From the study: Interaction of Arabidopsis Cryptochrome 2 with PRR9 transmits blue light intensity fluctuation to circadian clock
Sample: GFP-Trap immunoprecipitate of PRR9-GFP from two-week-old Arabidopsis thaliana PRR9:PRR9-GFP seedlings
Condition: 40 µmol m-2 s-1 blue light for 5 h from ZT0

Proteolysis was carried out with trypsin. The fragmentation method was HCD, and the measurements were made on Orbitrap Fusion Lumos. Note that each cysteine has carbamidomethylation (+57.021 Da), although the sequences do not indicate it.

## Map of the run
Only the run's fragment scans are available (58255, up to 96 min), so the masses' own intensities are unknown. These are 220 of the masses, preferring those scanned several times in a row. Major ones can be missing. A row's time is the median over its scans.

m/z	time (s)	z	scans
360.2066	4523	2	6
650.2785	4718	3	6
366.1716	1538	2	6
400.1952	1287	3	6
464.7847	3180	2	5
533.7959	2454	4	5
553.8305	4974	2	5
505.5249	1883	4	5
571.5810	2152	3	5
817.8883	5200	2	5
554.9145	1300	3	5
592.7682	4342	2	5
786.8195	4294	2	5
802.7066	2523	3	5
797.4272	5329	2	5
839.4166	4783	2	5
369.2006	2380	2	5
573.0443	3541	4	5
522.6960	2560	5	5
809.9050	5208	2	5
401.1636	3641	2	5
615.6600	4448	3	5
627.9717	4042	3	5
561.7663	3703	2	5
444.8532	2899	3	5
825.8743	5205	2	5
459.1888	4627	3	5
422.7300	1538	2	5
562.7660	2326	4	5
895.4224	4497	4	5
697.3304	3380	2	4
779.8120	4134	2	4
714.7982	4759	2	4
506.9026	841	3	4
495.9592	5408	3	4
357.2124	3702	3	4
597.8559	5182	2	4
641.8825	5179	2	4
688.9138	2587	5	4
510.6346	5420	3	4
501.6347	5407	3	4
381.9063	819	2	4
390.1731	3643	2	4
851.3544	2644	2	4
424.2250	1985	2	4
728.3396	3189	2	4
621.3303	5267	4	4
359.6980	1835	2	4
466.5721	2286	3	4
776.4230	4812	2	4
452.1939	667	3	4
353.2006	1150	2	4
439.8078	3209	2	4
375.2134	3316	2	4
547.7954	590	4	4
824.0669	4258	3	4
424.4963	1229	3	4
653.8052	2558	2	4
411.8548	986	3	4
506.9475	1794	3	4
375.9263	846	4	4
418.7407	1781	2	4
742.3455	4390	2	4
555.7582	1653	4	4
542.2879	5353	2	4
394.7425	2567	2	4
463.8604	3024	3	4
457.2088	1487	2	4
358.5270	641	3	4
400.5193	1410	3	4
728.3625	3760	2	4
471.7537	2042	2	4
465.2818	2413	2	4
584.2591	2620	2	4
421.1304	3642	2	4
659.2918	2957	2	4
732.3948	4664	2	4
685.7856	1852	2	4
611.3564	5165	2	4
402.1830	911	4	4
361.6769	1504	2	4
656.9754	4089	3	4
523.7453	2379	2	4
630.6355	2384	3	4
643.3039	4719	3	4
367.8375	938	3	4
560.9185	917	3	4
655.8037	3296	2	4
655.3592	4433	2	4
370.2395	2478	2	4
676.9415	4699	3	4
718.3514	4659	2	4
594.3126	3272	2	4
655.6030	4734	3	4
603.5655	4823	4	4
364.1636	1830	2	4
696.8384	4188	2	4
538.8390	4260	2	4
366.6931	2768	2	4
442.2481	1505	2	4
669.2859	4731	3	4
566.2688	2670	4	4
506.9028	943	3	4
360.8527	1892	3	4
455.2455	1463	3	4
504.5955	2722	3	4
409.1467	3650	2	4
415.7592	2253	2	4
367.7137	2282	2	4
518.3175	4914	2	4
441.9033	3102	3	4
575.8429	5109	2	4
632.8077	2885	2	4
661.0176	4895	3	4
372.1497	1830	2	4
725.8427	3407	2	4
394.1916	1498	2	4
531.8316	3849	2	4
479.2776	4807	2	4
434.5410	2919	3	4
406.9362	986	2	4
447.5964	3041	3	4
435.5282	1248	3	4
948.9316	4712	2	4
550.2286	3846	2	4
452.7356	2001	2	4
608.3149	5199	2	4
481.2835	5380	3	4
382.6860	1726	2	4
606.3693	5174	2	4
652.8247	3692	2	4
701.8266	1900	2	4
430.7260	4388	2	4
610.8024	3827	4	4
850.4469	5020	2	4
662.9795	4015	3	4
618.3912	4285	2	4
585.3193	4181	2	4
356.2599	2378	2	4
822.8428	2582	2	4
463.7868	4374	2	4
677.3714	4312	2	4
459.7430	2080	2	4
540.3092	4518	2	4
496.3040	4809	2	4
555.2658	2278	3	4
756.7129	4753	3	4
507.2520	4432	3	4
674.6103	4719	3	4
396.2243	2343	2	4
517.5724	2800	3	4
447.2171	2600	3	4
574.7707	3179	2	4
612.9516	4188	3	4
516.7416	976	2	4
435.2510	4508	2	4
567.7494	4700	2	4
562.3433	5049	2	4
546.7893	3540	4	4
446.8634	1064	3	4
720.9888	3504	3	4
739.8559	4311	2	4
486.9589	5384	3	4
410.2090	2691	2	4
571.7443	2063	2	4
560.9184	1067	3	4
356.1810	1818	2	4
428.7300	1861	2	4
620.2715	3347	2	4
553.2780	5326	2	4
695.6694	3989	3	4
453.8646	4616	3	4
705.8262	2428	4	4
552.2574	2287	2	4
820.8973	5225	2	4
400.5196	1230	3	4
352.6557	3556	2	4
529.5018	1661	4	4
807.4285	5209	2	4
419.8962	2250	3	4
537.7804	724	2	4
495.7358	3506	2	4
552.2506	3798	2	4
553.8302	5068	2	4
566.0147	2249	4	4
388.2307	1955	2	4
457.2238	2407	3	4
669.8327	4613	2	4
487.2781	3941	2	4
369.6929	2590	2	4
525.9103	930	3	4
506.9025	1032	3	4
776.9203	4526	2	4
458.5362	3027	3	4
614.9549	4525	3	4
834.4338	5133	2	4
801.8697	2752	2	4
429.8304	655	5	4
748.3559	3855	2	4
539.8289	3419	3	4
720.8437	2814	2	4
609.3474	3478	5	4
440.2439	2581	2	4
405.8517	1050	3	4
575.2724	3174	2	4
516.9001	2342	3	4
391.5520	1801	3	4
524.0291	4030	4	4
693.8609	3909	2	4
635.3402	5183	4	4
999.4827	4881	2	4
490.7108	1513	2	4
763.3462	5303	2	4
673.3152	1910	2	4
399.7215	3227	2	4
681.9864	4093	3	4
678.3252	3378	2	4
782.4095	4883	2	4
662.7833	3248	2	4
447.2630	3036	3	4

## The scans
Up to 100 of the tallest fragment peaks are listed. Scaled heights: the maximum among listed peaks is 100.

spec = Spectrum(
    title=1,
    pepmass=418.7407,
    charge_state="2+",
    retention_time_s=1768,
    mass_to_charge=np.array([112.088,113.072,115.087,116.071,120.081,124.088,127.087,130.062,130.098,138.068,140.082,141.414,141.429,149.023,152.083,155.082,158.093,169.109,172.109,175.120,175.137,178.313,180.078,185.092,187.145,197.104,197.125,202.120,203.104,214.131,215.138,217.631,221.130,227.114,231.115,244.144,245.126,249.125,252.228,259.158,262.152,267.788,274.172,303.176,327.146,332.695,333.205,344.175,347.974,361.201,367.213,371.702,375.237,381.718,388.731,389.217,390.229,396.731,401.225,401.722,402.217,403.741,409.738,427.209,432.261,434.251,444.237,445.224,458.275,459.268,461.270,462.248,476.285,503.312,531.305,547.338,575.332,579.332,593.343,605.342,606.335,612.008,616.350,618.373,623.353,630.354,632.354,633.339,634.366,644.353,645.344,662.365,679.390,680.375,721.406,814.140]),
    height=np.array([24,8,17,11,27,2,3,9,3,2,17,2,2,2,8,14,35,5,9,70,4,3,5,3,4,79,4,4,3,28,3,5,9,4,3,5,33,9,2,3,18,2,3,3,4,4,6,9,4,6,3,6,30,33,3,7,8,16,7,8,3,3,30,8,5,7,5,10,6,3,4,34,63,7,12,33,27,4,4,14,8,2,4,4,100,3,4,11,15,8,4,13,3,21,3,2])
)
Proposed peptide: GRFTISR, probability 90%; or GRFTLSR, probability 5%
Assignments (first sequence): 175.120 = y_1 | 262.152 = y_2 | 375.237 = y_3 | 476.285 = y_4 | 623.353 = y_5 | 390.229 = y_6^2 | 214.131 = b_2 | 361.201 = b_3 | 462.248 = b_4 | 575.332 = b_5 | 662.365 = b_6 | 158.093 = y_1-17 | 244.144 = y_2-18 | 245.126 = y_2-17 | 458.275 = y_4-18 | 605.342 = y_5-18 | 303.176 = y_5-18^2 | 381.718 = y_6-17^2 | 197.104 = b_2-17 | 344.175 = b_3-17 | 444.237 = b_4-18 | 445.224 = b_4-17 | 644.353 = b_6-18 | 645.344 = b_6-17 | 333.205 = a_3 | 434.251 = a_4 | 547.338 = a_5 | 634.366 = a_6 | 409.738 = p-18^2 | 221.130 = int. FT-28 | 231.115 = int. FT-18 | 249.125 = int. FT | 112.088 = immonium R-17 | 120.081 = immonium F

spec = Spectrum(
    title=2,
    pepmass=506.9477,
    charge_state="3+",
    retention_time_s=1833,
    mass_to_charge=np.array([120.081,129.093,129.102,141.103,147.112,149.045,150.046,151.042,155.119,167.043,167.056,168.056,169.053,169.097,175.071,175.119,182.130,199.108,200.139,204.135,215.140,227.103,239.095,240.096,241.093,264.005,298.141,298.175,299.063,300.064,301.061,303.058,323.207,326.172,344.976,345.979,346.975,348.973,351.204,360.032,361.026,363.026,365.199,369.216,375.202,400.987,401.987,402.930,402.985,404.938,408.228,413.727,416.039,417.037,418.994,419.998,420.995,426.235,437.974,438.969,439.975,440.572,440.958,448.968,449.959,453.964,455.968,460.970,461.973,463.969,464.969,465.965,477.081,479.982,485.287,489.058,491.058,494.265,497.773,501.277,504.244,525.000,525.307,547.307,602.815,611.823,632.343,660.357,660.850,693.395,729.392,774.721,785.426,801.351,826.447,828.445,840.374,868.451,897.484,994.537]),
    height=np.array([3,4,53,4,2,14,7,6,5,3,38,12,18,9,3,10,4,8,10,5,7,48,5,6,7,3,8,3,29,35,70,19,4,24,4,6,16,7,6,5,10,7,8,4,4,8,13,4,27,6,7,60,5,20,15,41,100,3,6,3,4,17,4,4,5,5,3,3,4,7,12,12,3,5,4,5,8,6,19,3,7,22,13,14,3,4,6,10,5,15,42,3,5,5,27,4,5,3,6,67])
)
Proposed peptide: KAPEVPAPPKEAER, probability 99%
Assignments: 175.119 = y_1 | 375.202 = y_3 | 504.244 = y_4 | 632.343 = y_5 | 729.392 = y_6 | 365.199 = y_6^2 | 826.447 = y_7 | 413.727 = y_7^2 | 897.484 = y_8 | 994.537 = y_9 | 497.773 = y_9^2 | 547.307 = y_10^2 | 611.823 = y_11^2 | 660.357 = y_12^2 | 440.572 = y_12^3 | 200.139 = b_2 | 426.235 = b_4 | 525.307 = b_5 | 693.395 = b_7 | 602.815 = y_11-18^2 | 182.130 = b_2-18 | 408.228 = b_4-18 | 501.277 = p-17^3 | 298.141 = int. APE | 323.207 = int. PPK | 326.172 = int. PEV | 494.265 = int. PEVPA

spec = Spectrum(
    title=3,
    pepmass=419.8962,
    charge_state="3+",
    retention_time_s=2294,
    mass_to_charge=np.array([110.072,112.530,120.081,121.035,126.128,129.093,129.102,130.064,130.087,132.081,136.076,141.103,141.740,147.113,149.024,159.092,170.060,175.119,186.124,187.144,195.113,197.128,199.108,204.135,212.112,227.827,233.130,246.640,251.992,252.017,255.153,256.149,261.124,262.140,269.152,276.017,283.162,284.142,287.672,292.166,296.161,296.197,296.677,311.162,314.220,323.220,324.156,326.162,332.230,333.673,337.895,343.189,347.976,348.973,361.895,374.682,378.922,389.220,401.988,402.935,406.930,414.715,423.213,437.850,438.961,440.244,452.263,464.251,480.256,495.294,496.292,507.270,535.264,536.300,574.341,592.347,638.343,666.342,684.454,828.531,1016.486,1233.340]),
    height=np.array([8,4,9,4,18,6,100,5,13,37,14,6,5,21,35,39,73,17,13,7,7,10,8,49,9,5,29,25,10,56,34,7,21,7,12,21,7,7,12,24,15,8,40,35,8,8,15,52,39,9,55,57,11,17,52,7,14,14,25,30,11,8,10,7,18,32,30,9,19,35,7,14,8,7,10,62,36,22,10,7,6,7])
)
Proposed peptide: WRPPEPYKGK, probability 99%
Assignments: 147.113 = y_1 | 204.135 = y_2 | 332.230 = y_3 | 495.294 = y_4 | 592.347 = y_5 | 296.677 = y_5^2 | 536.300 = y_9^2 | 343.189 = b_2 | 440.244 = b_3 | 269.152 = b_4^2 | 666.342 = b_5 | 333.673 = b_5^2 | 129.102 = y_1-18 | 130.087 = y_1-17 | 186.124 = y_2-18 | 314.220 = y_3-18 | 326.162 = b_2-17 | 423.213 = b_3-17 | 212.112 = b_3-17^2 | 638.343 = a_5 | 324.156 = int. PPE | 389.220 = int. PYK | 480.256 = int. RPPE | 136.076 = immonium Y | 159.092 = immonium W

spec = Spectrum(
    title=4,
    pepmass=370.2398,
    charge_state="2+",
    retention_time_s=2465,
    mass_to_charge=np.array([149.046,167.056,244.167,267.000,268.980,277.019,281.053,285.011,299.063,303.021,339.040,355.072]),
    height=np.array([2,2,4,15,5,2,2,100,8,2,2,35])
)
Proposed peptide: VTVPVPK, probability 60%
Assignments: 244.167 = y_2

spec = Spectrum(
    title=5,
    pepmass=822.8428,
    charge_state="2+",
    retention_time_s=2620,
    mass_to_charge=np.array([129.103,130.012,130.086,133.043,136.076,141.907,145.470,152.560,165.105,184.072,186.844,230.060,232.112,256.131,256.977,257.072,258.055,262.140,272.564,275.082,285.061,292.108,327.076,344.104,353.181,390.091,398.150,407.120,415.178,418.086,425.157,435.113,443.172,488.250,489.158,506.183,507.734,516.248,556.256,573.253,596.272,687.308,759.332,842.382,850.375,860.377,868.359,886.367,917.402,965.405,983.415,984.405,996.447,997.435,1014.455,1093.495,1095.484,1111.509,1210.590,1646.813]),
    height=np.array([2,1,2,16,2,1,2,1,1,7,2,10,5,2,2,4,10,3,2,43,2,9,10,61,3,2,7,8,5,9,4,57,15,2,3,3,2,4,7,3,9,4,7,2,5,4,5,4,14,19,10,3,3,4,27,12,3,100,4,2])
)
Proposed peptide: CNCVPPGTYGNYDK, probability 99%
Assignments: 262.140 = y_2 | 596.272 = y_5 | 759.332 = y_6 | 860.377 = y_7 | 917.402 = y_8 | 1014.455 = y_9 | 507.734 = y_9^2 | 1111.509 = y_10 | 556.256 = y_10^2 | 275.082 = b_2 | 435.113 = b_3 | 129.103 = y_1-18 | 130.086 = y_1-17 | 996.447 = y_9-18 | 997.435 = y_9-17 | 1093.495 = y_10-18 | 257.072 = b_2-18 | 258.055 = b_2-17 | 418.086 = b_3-17 | 133.043 = a_1 | 407.120 = a_3 | 256.131 = int. PGT | 353.181 = int. PPGT | 516.248 = int. PPGTY | 136.076 = immonium Y

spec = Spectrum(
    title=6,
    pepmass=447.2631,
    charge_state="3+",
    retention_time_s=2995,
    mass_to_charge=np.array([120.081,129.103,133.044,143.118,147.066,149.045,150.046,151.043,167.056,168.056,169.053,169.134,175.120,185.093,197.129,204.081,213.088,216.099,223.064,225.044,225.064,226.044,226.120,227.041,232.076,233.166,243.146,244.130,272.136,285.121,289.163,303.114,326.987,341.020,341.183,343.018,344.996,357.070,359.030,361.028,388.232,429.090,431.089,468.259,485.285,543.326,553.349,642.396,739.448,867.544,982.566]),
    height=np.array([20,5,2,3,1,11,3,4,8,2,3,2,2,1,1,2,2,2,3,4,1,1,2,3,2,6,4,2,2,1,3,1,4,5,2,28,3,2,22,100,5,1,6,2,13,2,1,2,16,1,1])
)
Proposed peptide: IFPDKPVTVRPA, probability 85%
Assignments: 543.326 = y_5 | 642.396 = y_6 | 739.448 = y_7 | 867.544 = y_8 | 982.566 = y_9 | 341.183 = b_6-17^2 | 233.166 = a_2 | 120.081 = immonium F

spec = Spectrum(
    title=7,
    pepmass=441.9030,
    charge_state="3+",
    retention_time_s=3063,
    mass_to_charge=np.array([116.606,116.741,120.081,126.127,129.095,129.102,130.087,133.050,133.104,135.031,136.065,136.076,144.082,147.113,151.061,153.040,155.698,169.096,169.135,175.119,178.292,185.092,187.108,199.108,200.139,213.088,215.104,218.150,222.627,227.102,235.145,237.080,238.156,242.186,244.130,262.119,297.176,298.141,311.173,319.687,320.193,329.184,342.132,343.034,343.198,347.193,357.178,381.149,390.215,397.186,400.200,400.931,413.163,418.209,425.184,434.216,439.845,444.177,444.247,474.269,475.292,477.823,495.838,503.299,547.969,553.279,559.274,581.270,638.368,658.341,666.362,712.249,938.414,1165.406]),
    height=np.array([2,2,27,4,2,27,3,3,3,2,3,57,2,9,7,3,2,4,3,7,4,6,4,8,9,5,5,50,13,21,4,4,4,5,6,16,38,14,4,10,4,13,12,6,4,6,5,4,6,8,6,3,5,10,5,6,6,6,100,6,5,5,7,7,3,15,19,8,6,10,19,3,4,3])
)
Proposed peptide: LKGGFYVDPEAK, probability 99%
Assignments: 147.113 = y_1 | 218.150 = y_2 | 347.193 = y_3 | 444.247 = y_4 | 222.627 = y_4^2 | 559.274 = y_5 | 658.341 = y_6 | 242.186 = b_2 | 503.299 = b_5 | 666.362 = b_6 | 129.102 = y_1-18 | 130.087 = y_1-17 | 200.139 = y_2-18 | 329.184 = y_3-18 | 638.368 = a_6 | 185.092 = int. DP-28 | 187.108 = int. VD-28 | 199.108 = int. PE-28 | 213.088 = int. DP | 215.104 = int. VD | 227.102 = int. PE | 262.119 = int. GGF | 298.141 = int. PEA | 342.132 = int. DPE | 390.215 = int. KGGF | 425.184 = int. GGFY | 120.081 = immonium F | 136.076 = immonium Y

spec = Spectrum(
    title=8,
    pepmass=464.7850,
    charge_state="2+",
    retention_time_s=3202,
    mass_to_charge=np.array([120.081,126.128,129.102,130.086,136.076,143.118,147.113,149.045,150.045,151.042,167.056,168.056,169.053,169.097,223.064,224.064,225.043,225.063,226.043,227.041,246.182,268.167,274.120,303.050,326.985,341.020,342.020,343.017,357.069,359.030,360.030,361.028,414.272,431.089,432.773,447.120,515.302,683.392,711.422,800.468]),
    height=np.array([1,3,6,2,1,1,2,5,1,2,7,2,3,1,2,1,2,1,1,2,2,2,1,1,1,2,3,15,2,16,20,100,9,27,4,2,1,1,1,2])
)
Proposed peptide: KSWIPAVK, probability 90%
Assignments: 147.113 = y_1 | 246.182 = y_2 | 414.272 = y_4 | 800.468 = y_7 | 515.302 = b_4 | 683.392 = b_6 | 129.102 = y_1-18 | 130.086 = y_1-17

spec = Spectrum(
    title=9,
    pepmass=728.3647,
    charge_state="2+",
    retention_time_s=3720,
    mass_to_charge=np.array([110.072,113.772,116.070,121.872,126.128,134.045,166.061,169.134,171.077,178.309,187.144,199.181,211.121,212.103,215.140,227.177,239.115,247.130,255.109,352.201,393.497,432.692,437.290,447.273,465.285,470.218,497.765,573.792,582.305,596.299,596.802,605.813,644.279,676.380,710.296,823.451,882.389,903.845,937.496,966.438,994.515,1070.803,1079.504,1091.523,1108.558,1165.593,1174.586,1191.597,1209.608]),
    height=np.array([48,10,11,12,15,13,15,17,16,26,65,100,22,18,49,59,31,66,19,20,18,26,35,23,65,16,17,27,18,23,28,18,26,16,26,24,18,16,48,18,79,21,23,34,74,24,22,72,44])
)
Proposed peptide: IITHPNFNGNTLD, probability 99%
Assignments: 134.045 = y_1 | 247.130 = y_2 | 227.177 = b_2 | 465.285 = b_4 | 676.380 = b_6 | 823.451 = b_7 | 937.496 = b_8 | 994.515 = b_9 | 497.765 = b_9^2 | 1108.558 = b_10 | 1209.608 = b_11 | 447.273 = b_4-18 | 1091.523 = b_10-17 | 1191.597 = b_11-18 | 596.299 = b_11-18^2 | 199.181 = a_2 | 437.290 = a_4 | 187.144 = int. IT-28 | 211.121 = int. TH-28 | 212.103 = int. PN | 215.140 = int. IT | 239.115 = int. TH | 352.201 = int. ITH | 644.279 = int. PNFNGN | 110.072 = immonium H | 596.802 = b_11-18^2 isotope

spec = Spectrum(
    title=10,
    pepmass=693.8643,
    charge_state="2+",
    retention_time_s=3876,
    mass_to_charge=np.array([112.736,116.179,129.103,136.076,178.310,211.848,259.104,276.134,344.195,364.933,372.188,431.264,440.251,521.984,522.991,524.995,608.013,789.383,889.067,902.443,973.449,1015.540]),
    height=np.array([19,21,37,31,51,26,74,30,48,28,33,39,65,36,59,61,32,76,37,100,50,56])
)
Proposed peptide: GSNLLIDNEGNLK, probability 90%
Assignments: 431.264 = y_4 | 789.383 = y_7 | 902.443 = y_8 | 1015.540 = y_9 | 259.104 = b_3 | 372.188 = b_4 | 129.103 = y_1-18 | 344.195 = a_4

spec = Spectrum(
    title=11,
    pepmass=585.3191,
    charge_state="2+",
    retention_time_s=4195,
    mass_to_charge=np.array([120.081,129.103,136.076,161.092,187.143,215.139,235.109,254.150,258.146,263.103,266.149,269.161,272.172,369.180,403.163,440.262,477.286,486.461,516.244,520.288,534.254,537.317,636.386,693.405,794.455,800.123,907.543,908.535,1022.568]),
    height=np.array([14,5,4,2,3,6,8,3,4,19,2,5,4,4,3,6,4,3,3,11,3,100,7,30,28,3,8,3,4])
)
Proposed peptide: FDLTGVPPAPR, probability 99%
Assignments: 272.172 = y_2 | 440.262 = y_4 | 537.317 = y_5 | 269.161 = y_5^2 | 636.386 = y_6 | 693.405 = y_7 | 794.455 = y_8 | 907.543 = y_9 | 1022.568 = y_10 | 263.103 = b_2 | 534.254 = b_5 | 520.288 = y_5-17 | 516.244 = b_5-18 | 235.109 = a_2 | 187.143 = int. LT-28 | 215.139 = int. LT | 254.150 = int. GVP | 258.146 = int. TGV | 266.149 = int. PPA | 120.081 = immonium F

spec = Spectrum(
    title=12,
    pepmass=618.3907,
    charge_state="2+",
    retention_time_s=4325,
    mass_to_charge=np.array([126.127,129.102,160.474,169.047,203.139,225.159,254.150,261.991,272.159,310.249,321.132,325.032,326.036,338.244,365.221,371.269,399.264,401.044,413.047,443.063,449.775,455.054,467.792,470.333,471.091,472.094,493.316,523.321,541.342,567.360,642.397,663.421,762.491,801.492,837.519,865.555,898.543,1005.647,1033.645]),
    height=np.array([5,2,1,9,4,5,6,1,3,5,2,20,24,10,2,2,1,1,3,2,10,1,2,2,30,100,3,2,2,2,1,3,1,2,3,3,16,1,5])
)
Proposed peptide: GTIVGIKPAPVIA, probability 90%
Assignments: 203.139 = y_2 | 399.264 = y_4 | 567.360 = y_6 | 865.555 = y_9 | 272.159 = b_3 | 541.342 = b_6 | 837.519 = b_9 | 467.792 = b_10^2 | 1033.645 = b_11 | 254.150 = b_3-18 | 523.321 = b_6-18 | 1005.647 = a_11

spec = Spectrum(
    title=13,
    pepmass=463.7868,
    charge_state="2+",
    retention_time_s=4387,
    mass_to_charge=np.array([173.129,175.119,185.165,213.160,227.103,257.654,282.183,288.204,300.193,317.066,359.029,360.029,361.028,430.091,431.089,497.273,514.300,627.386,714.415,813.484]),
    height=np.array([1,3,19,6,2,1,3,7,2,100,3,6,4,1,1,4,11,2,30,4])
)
Proposed peptide: LVSLPEIR, probability 99%
Assignments: 175.119 = y_1 | 288.204 = y_2 | 514.300 = y_4 | 257.654 = y_4^2 | 627.386 = y_5 | 714.415 = y_6 | 813.484 = y_7 | 213.160 = b_2 | 300.193 = b_3 | 497.273 = y_4-17 | 282.183 = b_3-18 | 185.165 = a_2 | 227.103 = int. PE

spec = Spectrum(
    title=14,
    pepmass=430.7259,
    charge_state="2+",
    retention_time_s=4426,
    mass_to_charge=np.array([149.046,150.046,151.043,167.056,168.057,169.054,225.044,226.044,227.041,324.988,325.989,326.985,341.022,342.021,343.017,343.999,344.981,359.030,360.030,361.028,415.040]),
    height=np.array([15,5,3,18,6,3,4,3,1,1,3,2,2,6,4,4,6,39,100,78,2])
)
Proposed peptide: MSIAWPR, probability 60%
Assignments: none made

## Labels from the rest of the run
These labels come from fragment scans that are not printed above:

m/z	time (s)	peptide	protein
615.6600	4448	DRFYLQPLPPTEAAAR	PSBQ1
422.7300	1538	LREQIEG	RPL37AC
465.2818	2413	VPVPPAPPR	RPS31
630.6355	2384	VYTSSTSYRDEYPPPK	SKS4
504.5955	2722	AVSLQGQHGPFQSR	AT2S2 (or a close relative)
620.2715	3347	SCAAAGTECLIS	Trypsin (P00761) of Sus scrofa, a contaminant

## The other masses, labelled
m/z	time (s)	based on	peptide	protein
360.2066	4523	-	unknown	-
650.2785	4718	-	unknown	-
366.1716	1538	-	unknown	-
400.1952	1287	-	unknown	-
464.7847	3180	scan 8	KSWIPAVK	Chlorophyll a-b binding protein, chloroplastic (A0A654EA44)
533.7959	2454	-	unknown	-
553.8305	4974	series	likely an ethoxylated polymer, in a series with steps of C2H4O	-
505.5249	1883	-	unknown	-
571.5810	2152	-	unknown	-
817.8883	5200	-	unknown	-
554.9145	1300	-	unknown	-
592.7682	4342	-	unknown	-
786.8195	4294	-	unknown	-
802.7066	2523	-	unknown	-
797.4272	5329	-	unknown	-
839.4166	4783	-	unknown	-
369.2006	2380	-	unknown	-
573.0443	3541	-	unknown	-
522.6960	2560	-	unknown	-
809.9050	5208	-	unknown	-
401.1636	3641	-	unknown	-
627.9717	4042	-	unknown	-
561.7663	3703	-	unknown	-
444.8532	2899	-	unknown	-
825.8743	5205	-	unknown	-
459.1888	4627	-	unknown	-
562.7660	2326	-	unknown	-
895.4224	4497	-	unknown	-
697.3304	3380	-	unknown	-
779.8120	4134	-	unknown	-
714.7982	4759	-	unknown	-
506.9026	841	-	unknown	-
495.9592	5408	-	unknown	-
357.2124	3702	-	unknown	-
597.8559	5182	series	likely an ethoxylated polymer, in a series with steps of C2H4O	-
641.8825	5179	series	likely an ethoxylated polymer, in a series with steps of C2H4O	-
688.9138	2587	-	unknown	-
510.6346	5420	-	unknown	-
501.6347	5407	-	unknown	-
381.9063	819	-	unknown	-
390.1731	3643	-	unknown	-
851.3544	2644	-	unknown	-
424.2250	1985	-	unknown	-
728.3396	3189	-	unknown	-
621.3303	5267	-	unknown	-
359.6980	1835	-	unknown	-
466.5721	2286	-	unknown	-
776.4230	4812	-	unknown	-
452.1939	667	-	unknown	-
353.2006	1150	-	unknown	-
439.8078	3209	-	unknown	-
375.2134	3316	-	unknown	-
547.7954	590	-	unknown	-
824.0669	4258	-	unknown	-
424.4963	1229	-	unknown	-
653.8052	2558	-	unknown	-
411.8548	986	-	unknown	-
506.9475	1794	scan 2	KAPEVPAPPKEAER	Expressed protein (Q9SL96)
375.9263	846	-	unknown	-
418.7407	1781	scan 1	GRFTISR	-
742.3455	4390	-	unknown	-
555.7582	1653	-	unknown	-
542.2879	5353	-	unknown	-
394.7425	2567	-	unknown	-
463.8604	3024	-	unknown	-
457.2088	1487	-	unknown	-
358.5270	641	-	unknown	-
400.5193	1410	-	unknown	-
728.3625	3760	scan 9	IITHPNFNGNTLD	Trypsin (P00761) of Sus scrofa, a contaminant
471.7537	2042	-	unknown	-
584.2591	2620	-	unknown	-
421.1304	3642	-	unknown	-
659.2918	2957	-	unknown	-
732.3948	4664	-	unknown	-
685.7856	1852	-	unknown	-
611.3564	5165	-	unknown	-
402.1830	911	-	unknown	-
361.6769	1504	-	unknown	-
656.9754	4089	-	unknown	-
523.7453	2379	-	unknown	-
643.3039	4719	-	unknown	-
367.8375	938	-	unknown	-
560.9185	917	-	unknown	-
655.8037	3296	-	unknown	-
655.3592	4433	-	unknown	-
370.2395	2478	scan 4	VTVPVPK (uncertain)	Coiled-coil domain-containing protein (A0A654EL43), if the peptide is right
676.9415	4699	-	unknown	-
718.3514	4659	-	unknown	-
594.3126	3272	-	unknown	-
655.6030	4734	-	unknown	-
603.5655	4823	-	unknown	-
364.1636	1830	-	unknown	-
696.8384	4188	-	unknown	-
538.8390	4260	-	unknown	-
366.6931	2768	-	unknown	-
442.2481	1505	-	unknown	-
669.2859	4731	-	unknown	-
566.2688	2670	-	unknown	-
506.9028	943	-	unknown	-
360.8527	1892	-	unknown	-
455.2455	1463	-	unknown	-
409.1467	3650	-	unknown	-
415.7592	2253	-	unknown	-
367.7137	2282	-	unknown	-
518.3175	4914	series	likely an ethoxylated polymer, in a series with steps of C2H4O	-
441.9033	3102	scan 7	LKGGFYVDPEAK	RPL7B (or a close relative)
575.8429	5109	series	likely an ethoxylated polymer, in a series with steps of C2H4O	-
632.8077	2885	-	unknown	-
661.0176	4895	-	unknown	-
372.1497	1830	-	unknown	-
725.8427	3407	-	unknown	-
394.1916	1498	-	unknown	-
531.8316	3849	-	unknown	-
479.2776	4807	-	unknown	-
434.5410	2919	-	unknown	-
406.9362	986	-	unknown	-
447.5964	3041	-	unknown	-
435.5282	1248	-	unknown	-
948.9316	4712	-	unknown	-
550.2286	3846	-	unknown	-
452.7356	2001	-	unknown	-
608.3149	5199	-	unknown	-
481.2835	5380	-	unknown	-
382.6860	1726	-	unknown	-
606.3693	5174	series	likely an ethoxylated polymer, in a series with steps of C2H4O	-
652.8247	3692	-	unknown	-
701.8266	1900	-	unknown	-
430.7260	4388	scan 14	MSIAWPR (uncertain)	BGLU23, if the peptide is right
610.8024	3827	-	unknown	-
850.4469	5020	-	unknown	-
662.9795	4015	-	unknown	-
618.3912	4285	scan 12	GTIVGIKPAPVIA	SBT1.6
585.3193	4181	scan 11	FDLTGVPPAPR	BIP2
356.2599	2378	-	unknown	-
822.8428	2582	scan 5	CNCVPPGTYGNYDK	GASA1
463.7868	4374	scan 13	LVSLPEIR	RPL9
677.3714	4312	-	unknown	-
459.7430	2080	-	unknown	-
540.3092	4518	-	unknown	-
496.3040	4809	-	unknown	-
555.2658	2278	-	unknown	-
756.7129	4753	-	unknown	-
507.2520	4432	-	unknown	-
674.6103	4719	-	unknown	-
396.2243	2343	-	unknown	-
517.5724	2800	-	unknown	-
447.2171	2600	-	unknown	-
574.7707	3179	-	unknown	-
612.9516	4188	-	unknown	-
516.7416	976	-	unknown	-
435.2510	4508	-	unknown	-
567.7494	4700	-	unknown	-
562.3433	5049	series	likely an ethoxylated polymer, in a series with steps of C2H4O	-
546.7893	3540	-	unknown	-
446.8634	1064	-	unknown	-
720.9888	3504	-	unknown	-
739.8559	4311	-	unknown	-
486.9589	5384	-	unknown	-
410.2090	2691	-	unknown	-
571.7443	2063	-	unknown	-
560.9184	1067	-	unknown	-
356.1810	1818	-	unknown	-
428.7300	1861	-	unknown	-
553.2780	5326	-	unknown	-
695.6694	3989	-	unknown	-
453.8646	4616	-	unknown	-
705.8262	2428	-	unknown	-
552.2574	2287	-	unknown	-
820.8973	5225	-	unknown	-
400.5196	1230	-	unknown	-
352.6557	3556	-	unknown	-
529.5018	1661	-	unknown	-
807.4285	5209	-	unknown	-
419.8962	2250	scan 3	WRPPEPYKGK	RPL6
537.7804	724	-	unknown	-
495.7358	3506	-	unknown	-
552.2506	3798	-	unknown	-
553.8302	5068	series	likely an ethoxylated polymer, in a series with steps of C2H4O	-
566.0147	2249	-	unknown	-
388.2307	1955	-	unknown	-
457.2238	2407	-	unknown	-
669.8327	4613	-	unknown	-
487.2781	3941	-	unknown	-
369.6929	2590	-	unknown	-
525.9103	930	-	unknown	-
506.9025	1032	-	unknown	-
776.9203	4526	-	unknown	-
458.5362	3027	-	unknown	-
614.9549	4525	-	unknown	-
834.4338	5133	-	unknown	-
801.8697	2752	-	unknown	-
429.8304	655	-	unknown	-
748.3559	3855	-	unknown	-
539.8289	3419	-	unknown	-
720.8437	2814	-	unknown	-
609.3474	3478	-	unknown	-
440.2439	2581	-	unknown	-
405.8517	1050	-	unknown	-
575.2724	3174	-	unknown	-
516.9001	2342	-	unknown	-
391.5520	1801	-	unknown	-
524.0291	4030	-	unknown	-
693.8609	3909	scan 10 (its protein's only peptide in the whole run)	GSNLLIDNEGNLK	CDKC-2 (or a close relative) (rests on one peptide)
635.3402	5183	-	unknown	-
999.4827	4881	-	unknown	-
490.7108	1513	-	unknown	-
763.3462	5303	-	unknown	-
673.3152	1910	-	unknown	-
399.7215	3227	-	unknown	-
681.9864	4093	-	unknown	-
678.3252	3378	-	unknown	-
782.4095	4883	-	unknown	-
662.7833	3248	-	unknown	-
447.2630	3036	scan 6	IFPDKPVTVRPA	rpl16

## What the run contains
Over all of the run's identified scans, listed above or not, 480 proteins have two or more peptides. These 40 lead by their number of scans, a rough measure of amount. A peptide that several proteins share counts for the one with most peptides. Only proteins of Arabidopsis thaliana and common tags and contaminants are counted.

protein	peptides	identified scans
Trypsin (P00761, Sus scrofa), a common contaminant	24	64
Heat shock 70 kDa protein BIP1 (BIP1, Q9LKR3)	36	61
Two-component response regulator-like APRR9 (APRR9, Q8L500)	25	39
Ribulose bisphosphate carboxylase/oxygenase activase, chloroplastic (RCA, P10896)	23	35
Keratin, type II cytoskeletal 1 (KRT1, P04264, Homo sapiens), a common contaminant	27	31
Ribulose bisphosphate carboxylase large chain (rbcL, O03042)	20	29
Keratin, type I cytoskeletal 9 (KRT9, P35527, Homo sapiens), a common contaminant	18	29
Subtilisin-like protease SBT1.6 (SBT1.6, O49607)	19	26
Catalase-2 (CAT2, P25819)	14	25
Probable nucleolar protein 5-2 (NOP5-2, Q9MAB3)	15	24
Glycolate oxidase 1 (GLO1, Q9LRR9)	16	23
Elongation factor 1-alpha 1 (A1, P0DH99)	14	23
Gibberellin-regulated protein 4 (GASA4, P46690)	4	23
Large ribosomal subunit protein uL6z/uL6y (RPL9B, P49209)	14	22
Gibberellin-regulated protein 1 (GASA1, P46689)	6	22
Actin-8 (ACT8, Q96293) (or a close relative)	16	21
rRNA 2'-O-methyltransferase fibrillarin 1 (FIB1, Q9FEF8)	16	21
Large ribosomal subunit protein uL6c (RPL6, O23049)	13	21
Histone H1.2 (At2g30620, P26569)	12	21
Albumin (ALB, P02769, Bos taurus), a common contaminant	16	20
DEAD-box ATP-dependent RNA helicase 21 (RH21, P93008)	15	20
Oxygen-evolving enhancer protein 3-1, chloroplastic (PSBQ1, Q9XFT3)	13	19
Large ribosomal subunit protein eL22y (RPL22C, Q9FE58)	14	18
Tubulin alpha-6 chain (TUBA6, P29511)	14	18
Elongation factor Tu, chloroplastic (TUFA, P17745)	11	18
Glyceraldehyde-3-phosphate dehydrogenase GAPB, chloroplastic (GAPB, P25857)	13	17
Probable nucleolar protein 5-1 (NOP5-1, O04658)	11	17
Large ribosomal subunit protein bL9c (RPL9, P25864)	10	17
ATP synthase subunit alpha, chloroplastic (atpA, P56757)	10	16
Expressed protein (At2g25670, Q9SL96)	4	16
NADH dehydrogenase [ubiquinone] iron-sulfur protein 2 (NAD7, P93306)	12	15
Large ribosomal subunit protein uL14x/uL14z/uL14y (RPL23A, P49690)	6	15
Protein ILITYHIA (ILA, F4I893)	12	14
Heat shock 70 kDa protein 1 (HSP70-1, P22953)	11	14
Beta-D-xylosidase 1 (BXL1, Q9FGY1)	11	14
Large ribosomal subunit protein bL27c (RPL27, Q9FLN4)	10	14
S-adenosylmethionine synthase 4 (METK4, Q9LUT2)	9	13
Tubulin beta-7 chain (TUBB7, P29515)	9	13
Nucleolar protein 56 (At1g56110, A0A178WNA8)	9	13
Coiled-coil domain-containing protein (At1g16210, A0A654EL43)	9	13